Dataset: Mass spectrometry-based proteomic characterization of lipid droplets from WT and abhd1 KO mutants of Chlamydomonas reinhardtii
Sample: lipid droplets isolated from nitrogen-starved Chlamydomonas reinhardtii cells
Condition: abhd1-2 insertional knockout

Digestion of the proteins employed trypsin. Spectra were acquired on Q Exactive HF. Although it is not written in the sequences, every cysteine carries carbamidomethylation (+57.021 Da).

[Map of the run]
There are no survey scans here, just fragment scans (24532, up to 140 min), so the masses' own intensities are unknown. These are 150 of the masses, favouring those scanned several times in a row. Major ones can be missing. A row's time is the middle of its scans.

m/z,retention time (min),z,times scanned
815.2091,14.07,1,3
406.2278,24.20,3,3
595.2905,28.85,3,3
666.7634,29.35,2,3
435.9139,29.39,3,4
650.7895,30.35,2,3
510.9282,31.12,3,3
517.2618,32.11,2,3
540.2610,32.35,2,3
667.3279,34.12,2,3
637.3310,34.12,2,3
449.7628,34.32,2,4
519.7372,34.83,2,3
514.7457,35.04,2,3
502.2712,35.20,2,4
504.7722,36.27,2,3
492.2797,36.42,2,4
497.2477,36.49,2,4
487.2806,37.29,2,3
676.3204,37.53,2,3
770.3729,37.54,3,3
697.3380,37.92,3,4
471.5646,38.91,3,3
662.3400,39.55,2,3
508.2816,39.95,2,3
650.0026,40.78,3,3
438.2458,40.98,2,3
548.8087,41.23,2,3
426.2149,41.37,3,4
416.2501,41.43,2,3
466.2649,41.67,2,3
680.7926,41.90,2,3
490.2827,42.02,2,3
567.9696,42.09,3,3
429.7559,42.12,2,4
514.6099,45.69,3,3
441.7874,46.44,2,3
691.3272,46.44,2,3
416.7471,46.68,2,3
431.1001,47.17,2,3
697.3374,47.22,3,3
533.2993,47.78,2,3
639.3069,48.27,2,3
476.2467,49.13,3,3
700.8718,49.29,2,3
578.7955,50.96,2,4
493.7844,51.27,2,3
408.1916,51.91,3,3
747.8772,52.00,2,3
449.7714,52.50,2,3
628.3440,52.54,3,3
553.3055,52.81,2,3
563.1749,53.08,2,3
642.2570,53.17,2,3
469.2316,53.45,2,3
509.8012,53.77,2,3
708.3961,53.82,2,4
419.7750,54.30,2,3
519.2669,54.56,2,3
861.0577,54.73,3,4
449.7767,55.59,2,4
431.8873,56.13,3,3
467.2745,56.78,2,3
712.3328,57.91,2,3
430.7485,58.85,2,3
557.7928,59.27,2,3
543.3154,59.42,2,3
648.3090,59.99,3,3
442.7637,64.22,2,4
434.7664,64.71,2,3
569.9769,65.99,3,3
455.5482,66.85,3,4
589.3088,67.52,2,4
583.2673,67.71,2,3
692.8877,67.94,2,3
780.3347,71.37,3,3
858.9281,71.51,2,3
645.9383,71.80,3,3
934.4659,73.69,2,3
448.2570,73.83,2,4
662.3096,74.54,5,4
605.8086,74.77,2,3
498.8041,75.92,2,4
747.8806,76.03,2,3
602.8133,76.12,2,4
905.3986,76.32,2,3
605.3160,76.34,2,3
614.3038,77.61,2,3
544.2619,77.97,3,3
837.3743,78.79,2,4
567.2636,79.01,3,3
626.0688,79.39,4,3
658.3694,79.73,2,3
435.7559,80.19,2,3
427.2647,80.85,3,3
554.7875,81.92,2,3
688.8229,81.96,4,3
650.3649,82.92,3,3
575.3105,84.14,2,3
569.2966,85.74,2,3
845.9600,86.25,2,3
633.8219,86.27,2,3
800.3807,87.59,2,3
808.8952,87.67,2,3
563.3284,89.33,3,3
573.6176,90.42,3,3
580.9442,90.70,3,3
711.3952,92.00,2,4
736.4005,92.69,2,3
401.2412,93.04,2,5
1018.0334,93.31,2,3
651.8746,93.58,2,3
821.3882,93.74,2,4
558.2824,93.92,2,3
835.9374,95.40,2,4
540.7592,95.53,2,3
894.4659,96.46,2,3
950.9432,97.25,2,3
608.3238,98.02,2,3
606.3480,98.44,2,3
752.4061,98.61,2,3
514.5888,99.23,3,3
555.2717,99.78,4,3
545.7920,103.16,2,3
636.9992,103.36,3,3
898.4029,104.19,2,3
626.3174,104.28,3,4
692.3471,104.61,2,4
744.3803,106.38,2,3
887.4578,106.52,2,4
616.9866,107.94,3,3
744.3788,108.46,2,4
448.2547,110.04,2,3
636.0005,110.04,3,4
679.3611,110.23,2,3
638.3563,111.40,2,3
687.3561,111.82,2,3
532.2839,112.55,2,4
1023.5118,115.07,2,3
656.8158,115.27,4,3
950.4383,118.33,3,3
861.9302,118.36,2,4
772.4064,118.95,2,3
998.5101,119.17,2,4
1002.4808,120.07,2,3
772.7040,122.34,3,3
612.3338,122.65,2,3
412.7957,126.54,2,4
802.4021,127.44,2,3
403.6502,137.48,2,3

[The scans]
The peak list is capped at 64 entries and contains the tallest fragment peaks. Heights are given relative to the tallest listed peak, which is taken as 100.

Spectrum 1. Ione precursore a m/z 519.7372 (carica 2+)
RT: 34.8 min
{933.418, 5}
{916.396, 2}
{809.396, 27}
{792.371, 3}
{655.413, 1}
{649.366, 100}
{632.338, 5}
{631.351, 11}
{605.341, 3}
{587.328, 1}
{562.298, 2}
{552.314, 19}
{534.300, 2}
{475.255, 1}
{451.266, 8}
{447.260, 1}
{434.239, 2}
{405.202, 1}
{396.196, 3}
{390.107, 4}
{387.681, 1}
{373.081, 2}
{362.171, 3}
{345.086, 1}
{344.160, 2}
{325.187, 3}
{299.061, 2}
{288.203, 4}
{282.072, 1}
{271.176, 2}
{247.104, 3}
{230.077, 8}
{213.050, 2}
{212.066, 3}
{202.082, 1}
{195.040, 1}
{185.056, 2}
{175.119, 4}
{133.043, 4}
Leading candidate: DNCPTYLR
Match probability: 0.99
Fragment ions: y5 649.366 | y6 809.396 | y4 552.314 | y5-H2O 631.351 | b2 230.077 | y3 451.266 | y5-NH3 632.338 | imm(C(cam)) 133.043 | y2 288.203 | y1 175.119 | b3 390.107 | y6-H2O++ 396.196 | y5++ 325.187 | b2-H2O 212.066 | internal PTY 362.171 | y6-NH3 792.371 | y3-NH3 434.239 | y4-H2O 534.300 | internal PTY-H2O 344.160 | b2-NH3 213.050 | y2-NH3 271.176 | b3-NH3 373.081 | internal PTYL 475.255 | a2 202.082 | y6++ 405.202

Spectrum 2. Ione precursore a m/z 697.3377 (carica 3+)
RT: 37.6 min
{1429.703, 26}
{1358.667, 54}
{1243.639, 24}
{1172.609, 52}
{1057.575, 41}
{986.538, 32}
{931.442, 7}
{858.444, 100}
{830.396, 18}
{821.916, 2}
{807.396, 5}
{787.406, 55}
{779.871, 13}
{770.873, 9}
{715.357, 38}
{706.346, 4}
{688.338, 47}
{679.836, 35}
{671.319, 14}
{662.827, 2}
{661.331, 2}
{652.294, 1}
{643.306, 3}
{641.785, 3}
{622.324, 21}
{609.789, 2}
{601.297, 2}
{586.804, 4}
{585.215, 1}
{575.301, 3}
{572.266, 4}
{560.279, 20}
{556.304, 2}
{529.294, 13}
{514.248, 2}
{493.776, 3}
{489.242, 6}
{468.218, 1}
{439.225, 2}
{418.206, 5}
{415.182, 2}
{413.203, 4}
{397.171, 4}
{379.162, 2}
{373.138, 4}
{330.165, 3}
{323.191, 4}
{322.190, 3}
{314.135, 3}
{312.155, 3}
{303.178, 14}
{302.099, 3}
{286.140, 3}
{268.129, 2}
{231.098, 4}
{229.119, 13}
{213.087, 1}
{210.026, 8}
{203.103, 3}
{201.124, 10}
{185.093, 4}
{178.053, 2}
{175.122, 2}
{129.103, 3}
Leading candidate: VETTTEADADAKAVQAADAGR
Match probability: 0.99
Fragment ions: y9 858.444 | y8 787.406 | y14 1358.667 | y12 1172.609 | y7 688.338 | y11 1057.575 | y15++ 715.357 | y14++ 679.836 | y10 986.538 | y15 1429.703 | y13 1243.639 | y13++ 622.324 | y6 560.279 | y17++ 830.396 | y3 303.178 | y16++ 779.871 | y11++ 529.294 | b2 229.119 | a2 201.124 | y16-H2O++ 770.873 | y19++ 931.442 | y5 489.242 | y4 418.206 | internal ADAD 373.138 | b4-H2O 413.203 | internal TT-H2O 185.093 | internal ET 231.098 | y15-H2O++ 706.346 | y12++ 586.804 | b3-H2O 312.155 | y10++ 493.776 | internal TT 203.103 | internal DAD 302.099 | b3 330.165 | y1 175.122 | b5-H2O 514.248 | internal ET-H2O 213.087

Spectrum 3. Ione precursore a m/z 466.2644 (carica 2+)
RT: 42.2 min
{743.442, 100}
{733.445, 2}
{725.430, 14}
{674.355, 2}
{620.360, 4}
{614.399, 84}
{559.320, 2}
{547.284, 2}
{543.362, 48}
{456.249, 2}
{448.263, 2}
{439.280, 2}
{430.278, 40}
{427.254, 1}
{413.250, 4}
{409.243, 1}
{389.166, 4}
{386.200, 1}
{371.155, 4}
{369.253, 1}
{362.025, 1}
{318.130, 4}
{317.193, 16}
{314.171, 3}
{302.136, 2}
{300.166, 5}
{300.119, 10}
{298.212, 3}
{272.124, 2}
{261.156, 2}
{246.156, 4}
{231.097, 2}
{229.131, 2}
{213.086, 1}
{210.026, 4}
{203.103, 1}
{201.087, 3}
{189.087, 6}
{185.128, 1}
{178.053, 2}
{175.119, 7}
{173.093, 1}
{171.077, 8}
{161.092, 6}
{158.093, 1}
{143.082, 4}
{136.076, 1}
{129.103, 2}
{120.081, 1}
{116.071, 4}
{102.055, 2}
Leading candidate: STEALLAAR
Match probability: 0.99
Fragment ions: y7 743.442 | y6 614.399 | y5 543.362 | y4 430.278 | y3 317.193 | y7-H2O 725.430 | b3-H2O 300.119 | b2-H2O 171.077 | y1 175.119 | a2 161.092 | b2 189.087 | y3-NH3 300.166 | b4 389.166 | internal AA 143.082 | b4-H2O 371.155 | y4-NH3 413.250 | b3 318.130 | y2 246.156 | internal EAL 314.171 | internal EA 201.087 | internal ALL 298.212 | y2-NH3 229.131 | internal TEA 302.136 | imm(E) 102.055 | internal TE 231.097 | internal AL 185.128 | y1-NH3 158.093 | internal TE-CO 203.103 | internal EALL 427.254 | internal EA-CO 173.093 | internal TE-H2O 213.086

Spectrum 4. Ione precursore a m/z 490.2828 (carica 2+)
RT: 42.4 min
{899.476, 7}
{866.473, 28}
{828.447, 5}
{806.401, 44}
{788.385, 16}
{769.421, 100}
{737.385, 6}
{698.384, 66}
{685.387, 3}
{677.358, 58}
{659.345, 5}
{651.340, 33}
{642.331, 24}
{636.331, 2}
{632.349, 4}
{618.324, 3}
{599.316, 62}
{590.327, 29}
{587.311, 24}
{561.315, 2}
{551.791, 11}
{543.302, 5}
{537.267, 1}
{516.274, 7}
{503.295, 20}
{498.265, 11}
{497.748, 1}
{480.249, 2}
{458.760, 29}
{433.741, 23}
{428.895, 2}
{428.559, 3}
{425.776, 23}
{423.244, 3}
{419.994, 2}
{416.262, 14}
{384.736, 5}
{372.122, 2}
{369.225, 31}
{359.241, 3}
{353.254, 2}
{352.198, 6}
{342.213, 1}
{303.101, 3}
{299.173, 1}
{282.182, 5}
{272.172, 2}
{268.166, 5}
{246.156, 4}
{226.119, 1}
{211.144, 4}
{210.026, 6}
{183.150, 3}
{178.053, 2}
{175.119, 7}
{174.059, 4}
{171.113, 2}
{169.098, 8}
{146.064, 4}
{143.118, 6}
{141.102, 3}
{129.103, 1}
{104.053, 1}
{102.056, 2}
Leading candidate: LPAVTEPPR
Match probability: 0.99
Fragment ions: y7 769.421 | y6 698.384 | y5 599.316 | y3 369.225 | y8 866.473 | y8++ 433.741 | y4 498.265 | internal PA 169.098 | y1 175.119 | y3-NH3 352.198 | internal AV-CO 143.118 | internal PAV 268.166 | b3 282.182 | b2 211.144 | a2 183.150 | internal PA-CO 141.102 | imm(E) 102.056 | internal AV 171.113 | y2 272.172

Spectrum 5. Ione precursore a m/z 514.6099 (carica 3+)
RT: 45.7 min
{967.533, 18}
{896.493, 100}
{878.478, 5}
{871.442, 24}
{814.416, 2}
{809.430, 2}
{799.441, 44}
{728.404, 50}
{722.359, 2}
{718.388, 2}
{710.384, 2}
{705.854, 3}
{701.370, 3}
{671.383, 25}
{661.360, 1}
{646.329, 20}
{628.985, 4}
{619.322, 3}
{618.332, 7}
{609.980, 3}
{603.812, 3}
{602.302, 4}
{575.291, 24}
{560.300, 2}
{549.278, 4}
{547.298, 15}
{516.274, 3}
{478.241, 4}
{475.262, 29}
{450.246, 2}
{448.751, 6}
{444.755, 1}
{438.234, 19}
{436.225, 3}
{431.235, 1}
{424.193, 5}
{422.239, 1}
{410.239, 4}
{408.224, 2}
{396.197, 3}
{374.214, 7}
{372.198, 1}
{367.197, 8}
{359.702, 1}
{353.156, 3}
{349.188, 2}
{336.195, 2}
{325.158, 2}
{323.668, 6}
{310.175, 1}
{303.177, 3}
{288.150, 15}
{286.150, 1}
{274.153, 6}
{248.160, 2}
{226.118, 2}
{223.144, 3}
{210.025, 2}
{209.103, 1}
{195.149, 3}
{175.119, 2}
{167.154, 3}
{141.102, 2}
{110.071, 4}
Leading candidate: RSVEAKQPQSQQR
Match probability: 0.99
Fragment ions: b8 896.493 | b7 799.441 | b6 671.383 | y7 871.442 | y5 646.329 | y5++ 323.668 | b8++ 448.751 | b8-H2O 878.478 | y7++ 436.225 | y2 303.177 | y1 175.119 | internal QP 226.118 | b6++ 336.195 | y3 431.235 | y2-NH3 286.150

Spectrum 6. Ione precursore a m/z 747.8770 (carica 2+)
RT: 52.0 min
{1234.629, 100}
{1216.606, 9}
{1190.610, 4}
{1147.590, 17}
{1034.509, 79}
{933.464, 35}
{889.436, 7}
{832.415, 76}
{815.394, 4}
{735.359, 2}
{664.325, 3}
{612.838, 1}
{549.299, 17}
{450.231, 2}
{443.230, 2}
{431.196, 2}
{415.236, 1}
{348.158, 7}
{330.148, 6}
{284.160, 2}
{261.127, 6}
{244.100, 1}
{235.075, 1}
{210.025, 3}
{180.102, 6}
Leading candidate: IM(+15.99)SLTTPADVSSTR
Match probability: 0.99
Fragment ions: y12 1234.629 | y10 1034.509 | y8 832.415 | y9 933.464 | y11 1147.590 | y5 549.299 | y12-H2O 1216.606 | b3 348.158 | b3-H2O 330.148 | b2 261.127 | y8-NH3 815.394 | y6 664.325 | y4 450.231 | b4-H2O 443.230 | y7 735.359 | b3-CH4SO 284.160 | internal M(+15.99)S 235.075

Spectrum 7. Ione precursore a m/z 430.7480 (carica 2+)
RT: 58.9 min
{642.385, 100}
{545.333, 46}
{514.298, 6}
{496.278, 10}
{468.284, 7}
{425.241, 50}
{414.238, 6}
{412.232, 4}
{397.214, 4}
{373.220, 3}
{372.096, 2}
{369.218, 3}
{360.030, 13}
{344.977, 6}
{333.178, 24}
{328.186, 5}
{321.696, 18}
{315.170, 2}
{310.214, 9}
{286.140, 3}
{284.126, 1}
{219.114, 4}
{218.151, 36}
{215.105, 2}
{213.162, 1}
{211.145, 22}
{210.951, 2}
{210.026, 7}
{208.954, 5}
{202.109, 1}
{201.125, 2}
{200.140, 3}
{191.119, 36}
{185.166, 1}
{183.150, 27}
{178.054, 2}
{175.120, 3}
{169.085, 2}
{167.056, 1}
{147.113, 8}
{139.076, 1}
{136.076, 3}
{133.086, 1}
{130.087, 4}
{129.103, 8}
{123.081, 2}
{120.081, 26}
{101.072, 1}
Leading candidate: AFPIVDAK
Match probability: 0.98
Fragment ions: y6 642.385 | internal PIVD 425.241 | y5 545.333 | a2 191.119 | y2 218.151 | internal PI-CO 183.150 | imm(F) 120.081 | y3 333.178 | internal PI 211.145 | y6++ 321.696 | internal PIVDA 496.278 | internal PIV 310.214 | y1-H2O 129.103 | y1 147.113 | y4-H2O 414.238 | internal IVD 328.186 | b2 219.114 | y1-NH3 130.087 | y2-H2O 200.140 | internal VDA 286.140 | y2-NH3 201.125 | y3-H2O 315.170 | internal VD 215.105 | internal IV-CO 185.166 | internal IV 213.162

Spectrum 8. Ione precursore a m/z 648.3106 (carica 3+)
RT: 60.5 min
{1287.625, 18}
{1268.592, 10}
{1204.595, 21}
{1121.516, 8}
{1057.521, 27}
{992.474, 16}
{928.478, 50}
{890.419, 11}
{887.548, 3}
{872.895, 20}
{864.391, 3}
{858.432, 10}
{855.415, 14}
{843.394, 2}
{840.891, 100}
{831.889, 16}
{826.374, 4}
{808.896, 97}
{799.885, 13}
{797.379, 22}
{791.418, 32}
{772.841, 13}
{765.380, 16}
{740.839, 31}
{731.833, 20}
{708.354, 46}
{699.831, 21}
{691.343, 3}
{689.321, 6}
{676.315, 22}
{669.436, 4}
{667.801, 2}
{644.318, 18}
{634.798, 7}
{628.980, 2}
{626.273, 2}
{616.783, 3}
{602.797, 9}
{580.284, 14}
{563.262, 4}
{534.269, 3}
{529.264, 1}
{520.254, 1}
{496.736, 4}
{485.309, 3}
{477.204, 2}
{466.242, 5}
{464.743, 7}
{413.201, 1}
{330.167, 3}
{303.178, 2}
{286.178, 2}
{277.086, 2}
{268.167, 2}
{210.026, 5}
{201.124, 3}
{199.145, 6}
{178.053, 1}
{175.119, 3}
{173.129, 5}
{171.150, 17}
Leading candidate: VVSIEM(+15.99)FEHM(+15.99)KNYQR
Match probability: 0.99
Fragment ions: y13-CH4SO++ 840.891 | y7-CH4SO 928.478 | y6-CH4SO 791.418 | y11-CH4SO++ 740.839 | y8-CH4SO 1057.521 | y9-CH4SO 1204.595 | y13++ 872.895 | a2 171.150 | y7 992.474 | y6 855.415 | y4 580.284 | y11++ 772.841 | y9 1268.592 | y9-CH4SO++ 602.797 | y8 1121.516 | y7-CH4SO++ 464.743 | y9++ 634.798 | b2 199.145 | y3 466.242 | y7++ 496.736 | y4-NH3 563.262 | y13-NH3++ 864.391 | y1 175.119 | b3-H2O 268.167 | b3 286.178 | y2 303.178

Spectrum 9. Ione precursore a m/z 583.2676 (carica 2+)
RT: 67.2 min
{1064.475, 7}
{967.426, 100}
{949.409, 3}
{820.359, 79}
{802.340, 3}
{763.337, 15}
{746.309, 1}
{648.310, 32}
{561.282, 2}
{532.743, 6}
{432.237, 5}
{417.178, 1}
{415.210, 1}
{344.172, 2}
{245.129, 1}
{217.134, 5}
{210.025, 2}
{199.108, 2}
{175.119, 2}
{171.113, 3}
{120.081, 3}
Leading candidate: TPFGDSEAWR
Match probability: 0.99
Fragment ions: y8 967.426 | y7 820.359 | y5 648.310 | y6 763.337 | y9 1064.475 | y9++ 532.743 | y3 432.237 | internal PF-CO 217.134 | a2 171.113 | y7-H2O 802.340 | imm(F) 120.081 | y8-H2O 949.409 | y1 175.119 | y2-NH3 344.172 | y4 561.282 | b2 199.108 | internal PFGD 417.178 | internal PF 245.129 | y6-NH3 746.309 | y3-NH3 415.210

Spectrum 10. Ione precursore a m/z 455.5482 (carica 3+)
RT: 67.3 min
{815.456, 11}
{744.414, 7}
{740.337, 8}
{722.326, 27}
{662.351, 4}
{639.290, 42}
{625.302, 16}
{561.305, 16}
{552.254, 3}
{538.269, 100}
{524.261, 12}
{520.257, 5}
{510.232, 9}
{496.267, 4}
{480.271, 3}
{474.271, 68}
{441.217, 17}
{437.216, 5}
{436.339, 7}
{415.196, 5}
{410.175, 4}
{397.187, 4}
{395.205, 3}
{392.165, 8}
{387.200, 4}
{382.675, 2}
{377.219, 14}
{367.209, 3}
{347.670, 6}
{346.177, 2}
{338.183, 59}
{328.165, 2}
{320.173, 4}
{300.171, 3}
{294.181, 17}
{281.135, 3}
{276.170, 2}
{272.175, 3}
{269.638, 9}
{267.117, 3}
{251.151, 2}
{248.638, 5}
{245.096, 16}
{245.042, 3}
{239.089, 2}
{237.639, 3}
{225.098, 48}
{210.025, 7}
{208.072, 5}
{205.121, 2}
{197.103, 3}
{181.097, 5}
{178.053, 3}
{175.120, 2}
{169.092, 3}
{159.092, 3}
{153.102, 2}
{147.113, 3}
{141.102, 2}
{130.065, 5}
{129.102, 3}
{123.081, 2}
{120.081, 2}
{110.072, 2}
Leading candidate: SHIWDTSPM(+15.99)FK
Match probability: 0.99
Fragment ions: y4 538.269 | y4-CH4SO 474.271 | b3 338.183 | b2 225.098 | b5 639.290 | b6-H2O 722.326 | y2 294.181 | y3 441.217 | y5-CH4SO 561.305 | internal PM(+15.99) 245.096 | y5 625.302 | y3-CH4SO 377.219 | b4 524.261 | y4++ 269.638 | b6 740.337 | internal PM(+15.99)F 392.165 | internal IWD 415.196 | y4-H2O 520.257 | a4 496.267 | y6-CH4SO 662.351 | b3-H2O 320.173 | y1 147.113 | y4-CH4SO++ 237.639 | y1-H2O 129.102 | internal IW-CO 272.175 | a2 197.103 | internal IW 300.171 | internal HIWD 552.254 | imm(W) 159.092 | imm(F) 120.081 | internal HI 251.151 | imm(H) 110.072 | y2-H2O 276.170

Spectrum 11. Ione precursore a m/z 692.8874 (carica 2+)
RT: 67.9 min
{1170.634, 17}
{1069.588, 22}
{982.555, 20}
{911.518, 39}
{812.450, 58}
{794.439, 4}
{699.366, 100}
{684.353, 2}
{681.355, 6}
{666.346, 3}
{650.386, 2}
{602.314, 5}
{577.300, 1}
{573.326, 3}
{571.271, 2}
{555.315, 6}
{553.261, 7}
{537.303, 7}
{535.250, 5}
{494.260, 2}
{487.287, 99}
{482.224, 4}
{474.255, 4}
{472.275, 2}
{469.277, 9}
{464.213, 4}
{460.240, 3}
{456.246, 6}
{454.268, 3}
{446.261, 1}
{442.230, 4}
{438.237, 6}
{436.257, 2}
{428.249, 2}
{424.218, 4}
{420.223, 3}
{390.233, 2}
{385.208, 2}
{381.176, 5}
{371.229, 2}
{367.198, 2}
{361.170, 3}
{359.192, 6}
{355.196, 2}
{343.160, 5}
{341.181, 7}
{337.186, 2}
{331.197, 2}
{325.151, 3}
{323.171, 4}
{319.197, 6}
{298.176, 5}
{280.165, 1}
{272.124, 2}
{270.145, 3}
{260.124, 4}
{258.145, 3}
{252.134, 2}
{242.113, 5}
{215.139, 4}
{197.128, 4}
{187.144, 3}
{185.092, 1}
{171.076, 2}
Leading candidate: LTTSAVLPDPATAK
Match probability: 0.99
Fragment ions: y7 699.366 | y5 487.287 | y8 812.450 | y9 911.518 | y11 1069.588 | y10 982.555 | y12 1170.634 | y5-H2O 469.277 | y7-H2O++ 341.181 | internal PDPATA 553.261 | y7-H2O 681.355 | internal TSAV 359.192 | b5-H2O 456.246 | b6-H2O 555.315 | y3 319.197 | y6 602.314 | internal PDPA 381.176 | internal TSA-H2O 242.113 | b3-H2O 298.176 | internal PDPAT 482.224 | y8-H2O 794.439 | internal TSA 260.124 | b2 215.139 | b2-H2O 197.128 | b5 474.255 | a2 187.144 | internal TTSA 361.170 | internal PAT 270.145 | internal SAV 258.145 | b6 573.326 | b4-H2O 385.208 | y4 390.233 | internal SAVL 371.229 | internal PAT-H2O 252.134 | a5 446.261

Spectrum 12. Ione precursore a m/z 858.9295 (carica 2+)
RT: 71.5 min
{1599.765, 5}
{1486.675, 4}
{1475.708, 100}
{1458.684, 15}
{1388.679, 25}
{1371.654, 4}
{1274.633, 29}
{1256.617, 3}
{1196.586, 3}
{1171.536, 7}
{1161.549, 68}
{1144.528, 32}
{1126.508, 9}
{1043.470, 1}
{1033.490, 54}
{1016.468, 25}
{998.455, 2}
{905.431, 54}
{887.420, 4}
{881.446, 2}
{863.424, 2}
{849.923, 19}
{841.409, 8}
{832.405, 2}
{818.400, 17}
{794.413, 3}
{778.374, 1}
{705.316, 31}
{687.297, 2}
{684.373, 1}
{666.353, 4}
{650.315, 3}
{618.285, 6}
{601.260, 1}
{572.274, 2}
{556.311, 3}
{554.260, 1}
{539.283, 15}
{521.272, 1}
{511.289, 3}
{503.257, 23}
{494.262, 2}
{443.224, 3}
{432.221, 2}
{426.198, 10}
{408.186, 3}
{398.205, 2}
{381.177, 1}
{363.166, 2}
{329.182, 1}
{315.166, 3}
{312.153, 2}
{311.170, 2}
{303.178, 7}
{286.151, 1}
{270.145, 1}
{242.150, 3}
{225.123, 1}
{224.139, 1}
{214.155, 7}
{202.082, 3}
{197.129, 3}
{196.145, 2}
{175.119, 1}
Leading candidate: QISNLQQSISDAEQR
Match probability: 0.99
Fragment ions: y13 1475.708 | y10 1161.549 | y9 1033.490 | y8 905.431 | y10-NH3 1144.528 | y6 705.316 | y11 1274.633 | y9-NH3 1016.468 | y12 1388.679 | y4 503.257 | precursor-H2O++ 849.923 | y7 818.400 | y13-NH3 1458.684 | b5-NH3 539.283 | b4-NH3 426.198 | a2 214.155 | y2 303.178 | y5 618.285 | y12-NH3 1371.654 | b6-H2O 666.353 | y8-H2O 887.420 | b4 443.224 | b2 242.150 | internal ISN 315.166 | internal SN 202.082 | b11-H2O 1196.586 | b7-H2O 794.413 | b5 556.311 | y11-H2O 1256.617 | y10-H2O++ 572.274 | y3 432.221 | b3-H2O 311.170 | b3-NH3 312.153 | b8-H2O 881.446 | b3 329.182 | y1 175.119 | b2-H2O 224.139 | b2-NH3 225.123 | y2-NH3 286.151 | b6 684.373 | y5-NH3 601.260

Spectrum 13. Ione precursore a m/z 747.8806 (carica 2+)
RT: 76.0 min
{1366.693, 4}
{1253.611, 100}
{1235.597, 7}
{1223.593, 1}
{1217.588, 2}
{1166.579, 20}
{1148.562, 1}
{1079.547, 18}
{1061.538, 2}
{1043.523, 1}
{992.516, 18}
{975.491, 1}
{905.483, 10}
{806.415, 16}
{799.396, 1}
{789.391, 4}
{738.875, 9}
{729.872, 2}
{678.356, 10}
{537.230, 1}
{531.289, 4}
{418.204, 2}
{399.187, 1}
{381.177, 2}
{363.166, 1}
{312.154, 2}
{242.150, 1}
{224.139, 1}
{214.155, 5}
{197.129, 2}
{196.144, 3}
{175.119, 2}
Leading candidate: QISSSSVQFLQDR
Match probability: 0.99
Fragment ions: y11 1253.611 | y10 1166.579 | y8 992.516 | y9 1079.547 | y6 806.415 | y7 905.483 | y5 678.356 | precursor-H2O++ 738.875 | y11-H2O 1235.597 | a2 214.155 | y6-NH3 789.391 | y12 1366.693 | y4 531.289 | y3 418.204 | y9-H2O 1061.538 | y1 175.119 | b3-NH3 312.154 | b4-NH3 399.187 | y10-H2O 1148.562 | y8-NH3 975.491 | b8-H2O 799.396 | b2 242.150 | b2-H2O 224.139

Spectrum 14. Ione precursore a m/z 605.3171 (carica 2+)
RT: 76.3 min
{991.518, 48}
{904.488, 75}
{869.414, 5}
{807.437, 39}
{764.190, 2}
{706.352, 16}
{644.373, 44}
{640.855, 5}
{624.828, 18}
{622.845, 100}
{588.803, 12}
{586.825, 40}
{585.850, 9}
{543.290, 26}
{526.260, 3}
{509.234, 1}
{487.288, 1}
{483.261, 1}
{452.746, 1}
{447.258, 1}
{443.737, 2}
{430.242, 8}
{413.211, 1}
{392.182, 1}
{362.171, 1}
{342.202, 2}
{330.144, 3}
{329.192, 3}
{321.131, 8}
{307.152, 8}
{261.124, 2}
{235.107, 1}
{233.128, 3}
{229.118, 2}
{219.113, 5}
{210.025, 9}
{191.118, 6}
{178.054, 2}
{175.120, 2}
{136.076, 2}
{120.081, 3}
Leading candidate: AFSPYTITGPR
Match probability: 0.99
Fragment ions: y8 904.488 | y9 991.518 | y6 644.373 | y7 807.437 | y4 430.242 | a2 191.118 | b2 219.113 | imm(F) 120.081 | internal PY-CO 233.128 | y3 329.192 | imm(Y) 136.076 | internal PY 261.124 | y1 175.120 | y8++ 452.746 | internal PYT 362.171 | internal FS 235.107 | y4-NH3 413.211

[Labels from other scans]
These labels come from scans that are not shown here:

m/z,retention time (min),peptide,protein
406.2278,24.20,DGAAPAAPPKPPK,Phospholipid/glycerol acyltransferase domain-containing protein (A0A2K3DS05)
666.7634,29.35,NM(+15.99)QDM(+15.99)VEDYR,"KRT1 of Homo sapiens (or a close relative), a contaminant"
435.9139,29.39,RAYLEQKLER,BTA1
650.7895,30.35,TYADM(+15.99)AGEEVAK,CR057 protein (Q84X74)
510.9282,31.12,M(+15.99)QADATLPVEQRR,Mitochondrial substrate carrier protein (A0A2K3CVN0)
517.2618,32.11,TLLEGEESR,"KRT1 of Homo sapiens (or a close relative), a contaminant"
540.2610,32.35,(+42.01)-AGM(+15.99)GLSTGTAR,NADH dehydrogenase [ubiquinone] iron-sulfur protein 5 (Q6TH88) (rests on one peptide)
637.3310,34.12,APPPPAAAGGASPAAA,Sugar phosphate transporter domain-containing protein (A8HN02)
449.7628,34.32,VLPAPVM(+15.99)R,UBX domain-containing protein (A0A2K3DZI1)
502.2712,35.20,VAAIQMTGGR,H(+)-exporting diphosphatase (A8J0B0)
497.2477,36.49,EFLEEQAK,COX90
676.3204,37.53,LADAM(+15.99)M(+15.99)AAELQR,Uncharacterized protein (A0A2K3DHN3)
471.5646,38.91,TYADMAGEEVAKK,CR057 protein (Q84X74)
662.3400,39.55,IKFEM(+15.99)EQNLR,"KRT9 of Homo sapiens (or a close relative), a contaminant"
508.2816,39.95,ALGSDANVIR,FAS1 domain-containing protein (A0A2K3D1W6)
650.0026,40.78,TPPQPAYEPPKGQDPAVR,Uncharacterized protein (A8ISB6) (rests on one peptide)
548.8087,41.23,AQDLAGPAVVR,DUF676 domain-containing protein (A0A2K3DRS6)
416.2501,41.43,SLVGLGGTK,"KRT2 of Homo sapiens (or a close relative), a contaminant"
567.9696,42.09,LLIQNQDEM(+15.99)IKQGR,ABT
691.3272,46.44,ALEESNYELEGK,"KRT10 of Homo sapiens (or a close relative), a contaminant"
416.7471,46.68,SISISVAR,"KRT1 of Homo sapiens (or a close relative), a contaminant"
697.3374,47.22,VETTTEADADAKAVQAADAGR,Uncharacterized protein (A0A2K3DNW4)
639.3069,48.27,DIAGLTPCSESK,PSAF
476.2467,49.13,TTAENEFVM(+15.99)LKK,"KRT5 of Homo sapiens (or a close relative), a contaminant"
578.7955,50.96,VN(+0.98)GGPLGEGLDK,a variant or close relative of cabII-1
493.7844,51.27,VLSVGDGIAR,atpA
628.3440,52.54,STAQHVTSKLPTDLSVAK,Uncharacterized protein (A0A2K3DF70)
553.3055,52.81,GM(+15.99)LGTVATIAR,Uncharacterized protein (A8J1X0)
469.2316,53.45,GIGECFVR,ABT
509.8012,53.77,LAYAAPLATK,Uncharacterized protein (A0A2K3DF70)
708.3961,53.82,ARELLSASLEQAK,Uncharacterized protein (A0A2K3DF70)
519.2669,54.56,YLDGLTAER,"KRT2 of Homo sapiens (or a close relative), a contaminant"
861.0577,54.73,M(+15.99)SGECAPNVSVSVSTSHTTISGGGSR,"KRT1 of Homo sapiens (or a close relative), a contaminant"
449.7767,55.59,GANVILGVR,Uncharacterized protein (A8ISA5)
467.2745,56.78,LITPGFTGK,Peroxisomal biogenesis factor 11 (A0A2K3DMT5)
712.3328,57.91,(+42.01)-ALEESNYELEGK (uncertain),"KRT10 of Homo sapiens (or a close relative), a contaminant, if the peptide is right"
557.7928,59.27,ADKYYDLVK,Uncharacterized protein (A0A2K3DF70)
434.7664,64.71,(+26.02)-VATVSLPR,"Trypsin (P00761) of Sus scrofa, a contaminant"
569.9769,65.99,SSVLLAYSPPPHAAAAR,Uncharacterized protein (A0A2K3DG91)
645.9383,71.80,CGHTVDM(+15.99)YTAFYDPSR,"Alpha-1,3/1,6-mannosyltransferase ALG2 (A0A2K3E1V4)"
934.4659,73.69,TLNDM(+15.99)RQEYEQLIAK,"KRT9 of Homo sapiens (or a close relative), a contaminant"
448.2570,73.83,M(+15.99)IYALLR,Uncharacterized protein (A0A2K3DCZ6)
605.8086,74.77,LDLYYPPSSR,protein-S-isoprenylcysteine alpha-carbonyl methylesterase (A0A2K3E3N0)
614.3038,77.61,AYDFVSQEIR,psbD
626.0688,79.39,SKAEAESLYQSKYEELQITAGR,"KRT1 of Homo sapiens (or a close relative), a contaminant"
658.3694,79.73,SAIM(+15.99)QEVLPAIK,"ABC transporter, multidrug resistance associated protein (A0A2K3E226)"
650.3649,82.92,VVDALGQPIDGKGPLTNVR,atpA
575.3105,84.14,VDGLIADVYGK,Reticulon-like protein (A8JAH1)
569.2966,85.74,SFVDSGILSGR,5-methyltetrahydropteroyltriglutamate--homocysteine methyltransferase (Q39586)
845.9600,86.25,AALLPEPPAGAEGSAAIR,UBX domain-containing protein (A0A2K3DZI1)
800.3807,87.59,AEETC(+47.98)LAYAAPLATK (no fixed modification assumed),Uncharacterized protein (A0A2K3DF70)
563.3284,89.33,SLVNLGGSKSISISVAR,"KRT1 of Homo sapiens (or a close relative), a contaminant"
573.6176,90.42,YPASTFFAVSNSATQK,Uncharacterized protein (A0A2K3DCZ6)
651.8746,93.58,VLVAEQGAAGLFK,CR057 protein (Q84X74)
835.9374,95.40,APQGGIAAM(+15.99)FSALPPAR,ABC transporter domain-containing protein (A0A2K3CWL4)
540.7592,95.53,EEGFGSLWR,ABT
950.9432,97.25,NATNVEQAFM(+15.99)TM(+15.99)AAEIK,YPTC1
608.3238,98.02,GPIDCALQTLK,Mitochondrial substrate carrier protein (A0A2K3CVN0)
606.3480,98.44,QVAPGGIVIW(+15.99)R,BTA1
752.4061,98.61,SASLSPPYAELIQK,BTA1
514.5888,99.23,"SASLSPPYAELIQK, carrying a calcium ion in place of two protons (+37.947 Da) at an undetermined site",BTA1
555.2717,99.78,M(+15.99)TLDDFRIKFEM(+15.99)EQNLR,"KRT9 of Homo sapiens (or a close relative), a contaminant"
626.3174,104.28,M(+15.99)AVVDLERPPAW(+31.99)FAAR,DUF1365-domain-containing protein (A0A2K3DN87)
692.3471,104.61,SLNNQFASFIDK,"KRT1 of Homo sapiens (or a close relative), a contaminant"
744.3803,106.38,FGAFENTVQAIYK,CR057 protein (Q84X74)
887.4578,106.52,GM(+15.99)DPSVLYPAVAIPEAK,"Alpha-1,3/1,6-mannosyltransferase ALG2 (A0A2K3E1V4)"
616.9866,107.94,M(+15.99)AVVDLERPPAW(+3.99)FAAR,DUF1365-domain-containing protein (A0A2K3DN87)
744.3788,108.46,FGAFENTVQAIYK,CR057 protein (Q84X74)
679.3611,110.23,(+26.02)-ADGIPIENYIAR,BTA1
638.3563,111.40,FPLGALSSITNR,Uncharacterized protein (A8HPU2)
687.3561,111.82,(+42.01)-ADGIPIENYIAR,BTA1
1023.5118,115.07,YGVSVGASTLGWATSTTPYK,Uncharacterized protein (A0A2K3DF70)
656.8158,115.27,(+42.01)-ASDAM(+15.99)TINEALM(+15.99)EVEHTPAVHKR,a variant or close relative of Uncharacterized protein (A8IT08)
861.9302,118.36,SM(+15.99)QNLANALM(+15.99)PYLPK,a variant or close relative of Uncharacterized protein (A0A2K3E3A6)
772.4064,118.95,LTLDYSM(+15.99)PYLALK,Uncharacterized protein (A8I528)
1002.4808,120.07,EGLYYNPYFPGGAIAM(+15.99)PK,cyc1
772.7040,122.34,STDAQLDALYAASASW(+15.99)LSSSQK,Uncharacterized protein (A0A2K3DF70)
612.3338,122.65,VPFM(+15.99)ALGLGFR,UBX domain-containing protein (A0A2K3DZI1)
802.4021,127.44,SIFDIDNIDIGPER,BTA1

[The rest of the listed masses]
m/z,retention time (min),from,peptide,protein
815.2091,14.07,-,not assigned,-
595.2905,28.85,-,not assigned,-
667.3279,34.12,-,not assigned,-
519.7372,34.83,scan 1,DNCPTYLR,BTA1
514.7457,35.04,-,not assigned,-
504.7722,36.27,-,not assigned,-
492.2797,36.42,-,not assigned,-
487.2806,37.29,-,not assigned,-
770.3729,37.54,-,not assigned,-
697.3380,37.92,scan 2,VETTTEADADAKAVQAADAGR,Uncharacterized protein (A0A2K3DNW4)
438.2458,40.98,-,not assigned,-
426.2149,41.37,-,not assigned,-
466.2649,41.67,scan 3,STEALLAAR,SAM domain-containing protein (A0A2K3D937)
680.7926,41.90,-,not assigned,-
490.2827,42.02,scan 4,LPAVTEPPR,Uncharacterized protein (A8IKI9)
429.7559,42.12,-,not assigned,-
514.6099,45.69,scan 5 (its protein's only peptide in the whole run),RSVEAKQPQSQQR,Protein kinase domain-containing protein (A0A2K3DF38) (rests on one peptide)
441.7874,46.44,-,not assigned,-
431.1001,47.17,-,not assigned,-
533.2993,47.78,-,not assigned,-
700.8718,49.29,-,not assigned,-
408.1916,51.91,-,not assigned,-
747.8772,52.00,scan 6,IM(+15.99)SLTTPADVSSTR,protein-S-isoprenylcysteine alpha-carbonyl methylesterase (A0A2K3E3N0)
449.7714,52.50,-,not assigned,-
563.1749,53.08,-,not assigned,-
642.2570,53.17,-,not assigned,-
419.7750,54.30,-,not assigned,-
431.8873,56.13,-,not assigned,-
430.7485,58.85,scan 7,AFPIVDAK,Putative NADH:ubiquinone oxidoreductase 12.5 kDa subunit (Q6V504)
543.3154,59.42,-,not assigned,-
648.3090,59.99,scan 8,VVSIEM(+15.99)FEHM(+15.99)KNYQR,Uncharacterized protein (A0A2K3DCZ6)
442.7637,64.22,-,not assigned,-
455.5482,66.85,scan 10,SHIWDTSPM(+15.99)FK,Uncharacterized protein (A8ISA5)
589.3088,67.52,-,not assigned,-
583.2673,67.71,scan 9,TPFGDSEAWR,Phospholipid/glycerol acyltransferase domain-containing protein (A0A2K3DS05)
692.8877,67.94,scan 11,LTTSAVLPDPATAK,Uncharacterized protein (A8I528)
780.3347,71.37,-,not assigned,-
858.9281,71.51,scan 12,QISNLQQSISDAEQR,"KRT1 of Homo sapiens (or a close relative), a contaminant"
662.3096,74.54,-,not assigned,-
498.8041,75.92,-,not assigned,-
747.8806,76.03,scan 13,QISSSSVQFLQDR,Flagellar associated protein (A0A2K3E0J7)
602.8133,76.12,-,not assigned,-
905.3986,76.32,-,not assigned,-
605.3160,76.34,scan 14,AFSPYTITGPR,Translocon Sec61/SecY plug domain-containing protein (A8IEL6)
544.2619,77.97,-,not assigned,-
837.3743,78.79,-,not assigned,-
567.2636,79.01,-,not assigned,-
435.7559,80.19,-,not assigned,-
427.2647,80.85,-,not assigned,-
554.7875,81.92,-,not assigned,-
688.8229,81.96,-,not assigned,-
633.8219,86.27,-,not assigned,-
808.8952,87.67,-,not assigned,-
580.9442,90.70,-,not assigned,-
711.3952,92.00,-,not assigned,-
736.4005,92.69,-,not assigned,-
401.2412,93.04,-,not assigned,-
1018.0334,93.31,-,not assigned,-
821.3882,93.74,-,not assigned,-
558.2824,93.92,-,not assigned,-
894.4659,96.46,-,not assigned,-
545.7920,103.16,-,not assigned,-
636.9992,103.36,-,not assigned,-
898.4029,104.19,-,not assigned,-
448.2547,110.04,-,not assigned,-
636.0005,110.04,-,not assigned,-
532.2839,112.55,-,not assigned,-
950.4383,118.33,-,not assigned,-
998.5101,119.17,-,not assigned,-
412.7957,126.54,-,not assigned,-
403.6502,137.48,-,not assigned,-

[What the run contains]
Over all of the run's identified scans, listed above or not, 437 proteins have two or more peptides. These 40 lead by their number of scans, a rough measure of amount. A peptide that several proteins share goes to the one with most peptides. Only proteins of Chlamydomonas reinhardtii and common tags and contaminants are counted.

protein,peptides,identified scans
"Uncharacterized protein (CHLRE_09g405500v5, A0A2K3DF70)",51,312
"Betaine lipid synthase (BTA1, Q6DN05)",55,243
"Keratin, type II cytoskeletal 1 (KRT1, P04264, Homo sapiens), a common contaminant",68,229
"Keratin, type I cytoskeletal 10 (KRT10, P13645, Homo sapiens), a common contaminant",53,173
"Keratin, type II cytoskeletal 2 epidermal (KRT2, P35908, Homo sapiens), a common contaminant",50,127
"Keratin, type I cytoskeletal 9 (KRT9, P35527, Homo sapiens), a common contaminant",39,119
"Uncharacterized protein (CHLRE_09g398700v5, A0A2K3DCZ6)",32,111
"ADP,ATP carrier protein (ABT, P27080)",26,101
"Phospholipid/glycerol acyltransferase domain-containing protein (CHLRE_05g248150v5, A0A2K3DS05)",25,79
"Uncharacterized protein (CHLRE_16g685400v5, A8ISA5)",30,74
"Chlorophyll a-b binding protein of LHCII type I, chloroplastic (cabII-1, P14273)",22,73
"Mitochondrial substrate carrier protein (CHLRE_16g672650v5, A0A2K3CVN0)",22,73
"Trypsin (P00761, Sus scrofa), a common contaminant",10,68
"Uncharacterized protein (CHLRE_05g241950v5, A8I528)",25,67
"Glycoside hydrolase (CHLRE_03g171050v5, A0A2K3DX29)",27,61
"Uncharacterized protein (CHLRE_04g223300v5, A8IT08)",21,58
"CR057 protein (CHLRE_03g172300v5, Q84X74)",17,58
"Keratin, type II cytoskeletal 5 (KRT5, P13647, Homo sapiens), a common contaminant",26,56
"Keratin, type I cytoskeletal 14 (KRT14, P02533, Homo sapiens), a common contaminant",29,55
"3-beta hydroxysteroid dehydrogenase/isomerase domain-containing protein (CHLRE_12g518650v5, A8J664)",22,54
"Alpha-1,3/1,6-mannosyltransferase ALG2 (CHLRE_02g095147v5, A0A2K3E1V4)",19,45
"Uncharacterized protein (CHLRE_06g278102v5, A0A2K3DNW4)",10,45
"Glycerol-3-phosphate acyltransferase (CHLRE_06g273250v5, H9CTH0)",20,42
"protein-S-isoprenylcysteine alpha-carbonyl methylesterase (CHLRE_02g119050v5, A0A2K3E3N0)",16,36
"Flagellar associated protein (CHLRE_02g081050v5, A0A2K3E0J7)",20,35
"NADH:ubiquinone reductase (non-electrogenic) (CHLRE_16g691552v5, A0A2K3CWA6)",18,35
"DUF1365-domain-containing protein (CHLRE_06g269300v5, A0A2K3DN87)",14,35
"ADP-ribosylglycohydrolase (CHLRE_11g477950v5, A0A2K3D8I0)",24,34
"Mitochondrial proton/calcium exchanger protein (CHLRE_15g639150v5, A0A2K3CWS2)",22,34
"Terpene cyclase/mutase family member (CHLRE_01g011100v5, A0A2K3E5J2)",23,33
"SAM domain-containing protein (CHLRE_10g419950v5, A0A2K3D937)",16,33
"ABC transporter, multidrug resistance associated protein (CHLRE_02g097800v5, A0A2K3E226)",18,32
"H(+)-exporting diphosphatase (CHLRE_09g394436v5, A8J0B0)",17,32
"Elongation factor Tu, chloroplastic (CHLRE_12g498600v5, A0A2K3D3E1)",19,31
"Uncharacterized protein (CHLRE_12g509750v5, A8IKI9)",18,31
"Protochlorophyllide reductase, chloroplastic (PORA, Q39617)",12,31
"Phospholipid/glycerol acyltransferase domain-containing protein (CHLRE_17g707300v5, A0A2K3CPD5)",15,30
"Keratin, type II cytoskeletal 6A (KRT6A, P02538, Homo sapiens), a common contaminant",19,29
"Uncharacterized protein (CHLRE_01g013700v5, A8HPF4)",14,29
"GTP-binding protein YPTC1 (YPTC1, Q39571)",12,28

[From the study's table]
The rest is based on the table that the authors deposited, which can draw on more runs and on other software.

Lipid droplet proteins in a Chlamydomonas reinhardtii abhd1-2 insertional mutant versus wild type

ABHD1 is a lipid droplet-associated α/β hydrolase in Chlamydomonas reinhardtii that acts as a lipase on lyso-DGTS, a lysolipid derived from the algal betaine lipid DGTS. The abhd1-2 mutant has an insertion in the tenth exon of the gene in strain CC4533. Droplets purified from nitrogen-starved mutant and parental cells were compared by label-free proteomics.

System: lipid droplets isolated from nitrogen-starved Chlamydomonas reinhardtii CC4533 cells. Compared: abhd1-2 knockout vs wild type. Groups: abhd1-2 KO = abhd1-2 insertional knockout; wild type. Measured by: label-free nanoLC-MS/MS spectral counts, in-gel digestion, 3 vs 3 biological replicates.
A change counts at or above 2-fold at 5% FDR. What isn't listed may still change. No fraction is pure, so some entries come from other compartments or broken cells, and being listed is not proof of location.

Of 624 proteins compared, none was higher and 1 lower in “abhd1-2 KO” than in “wild type”.

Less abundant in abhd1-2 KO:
* CHLRE_12g540550v5 AB hydrolase-1 domain-containing protein | 51x, 3/3 agree, q=0.0001

ABHD1 falls, confirming loss of the protein from the droplet surface. The three replicates per strain came from only two independent droplet isolations, so they are not fully independent.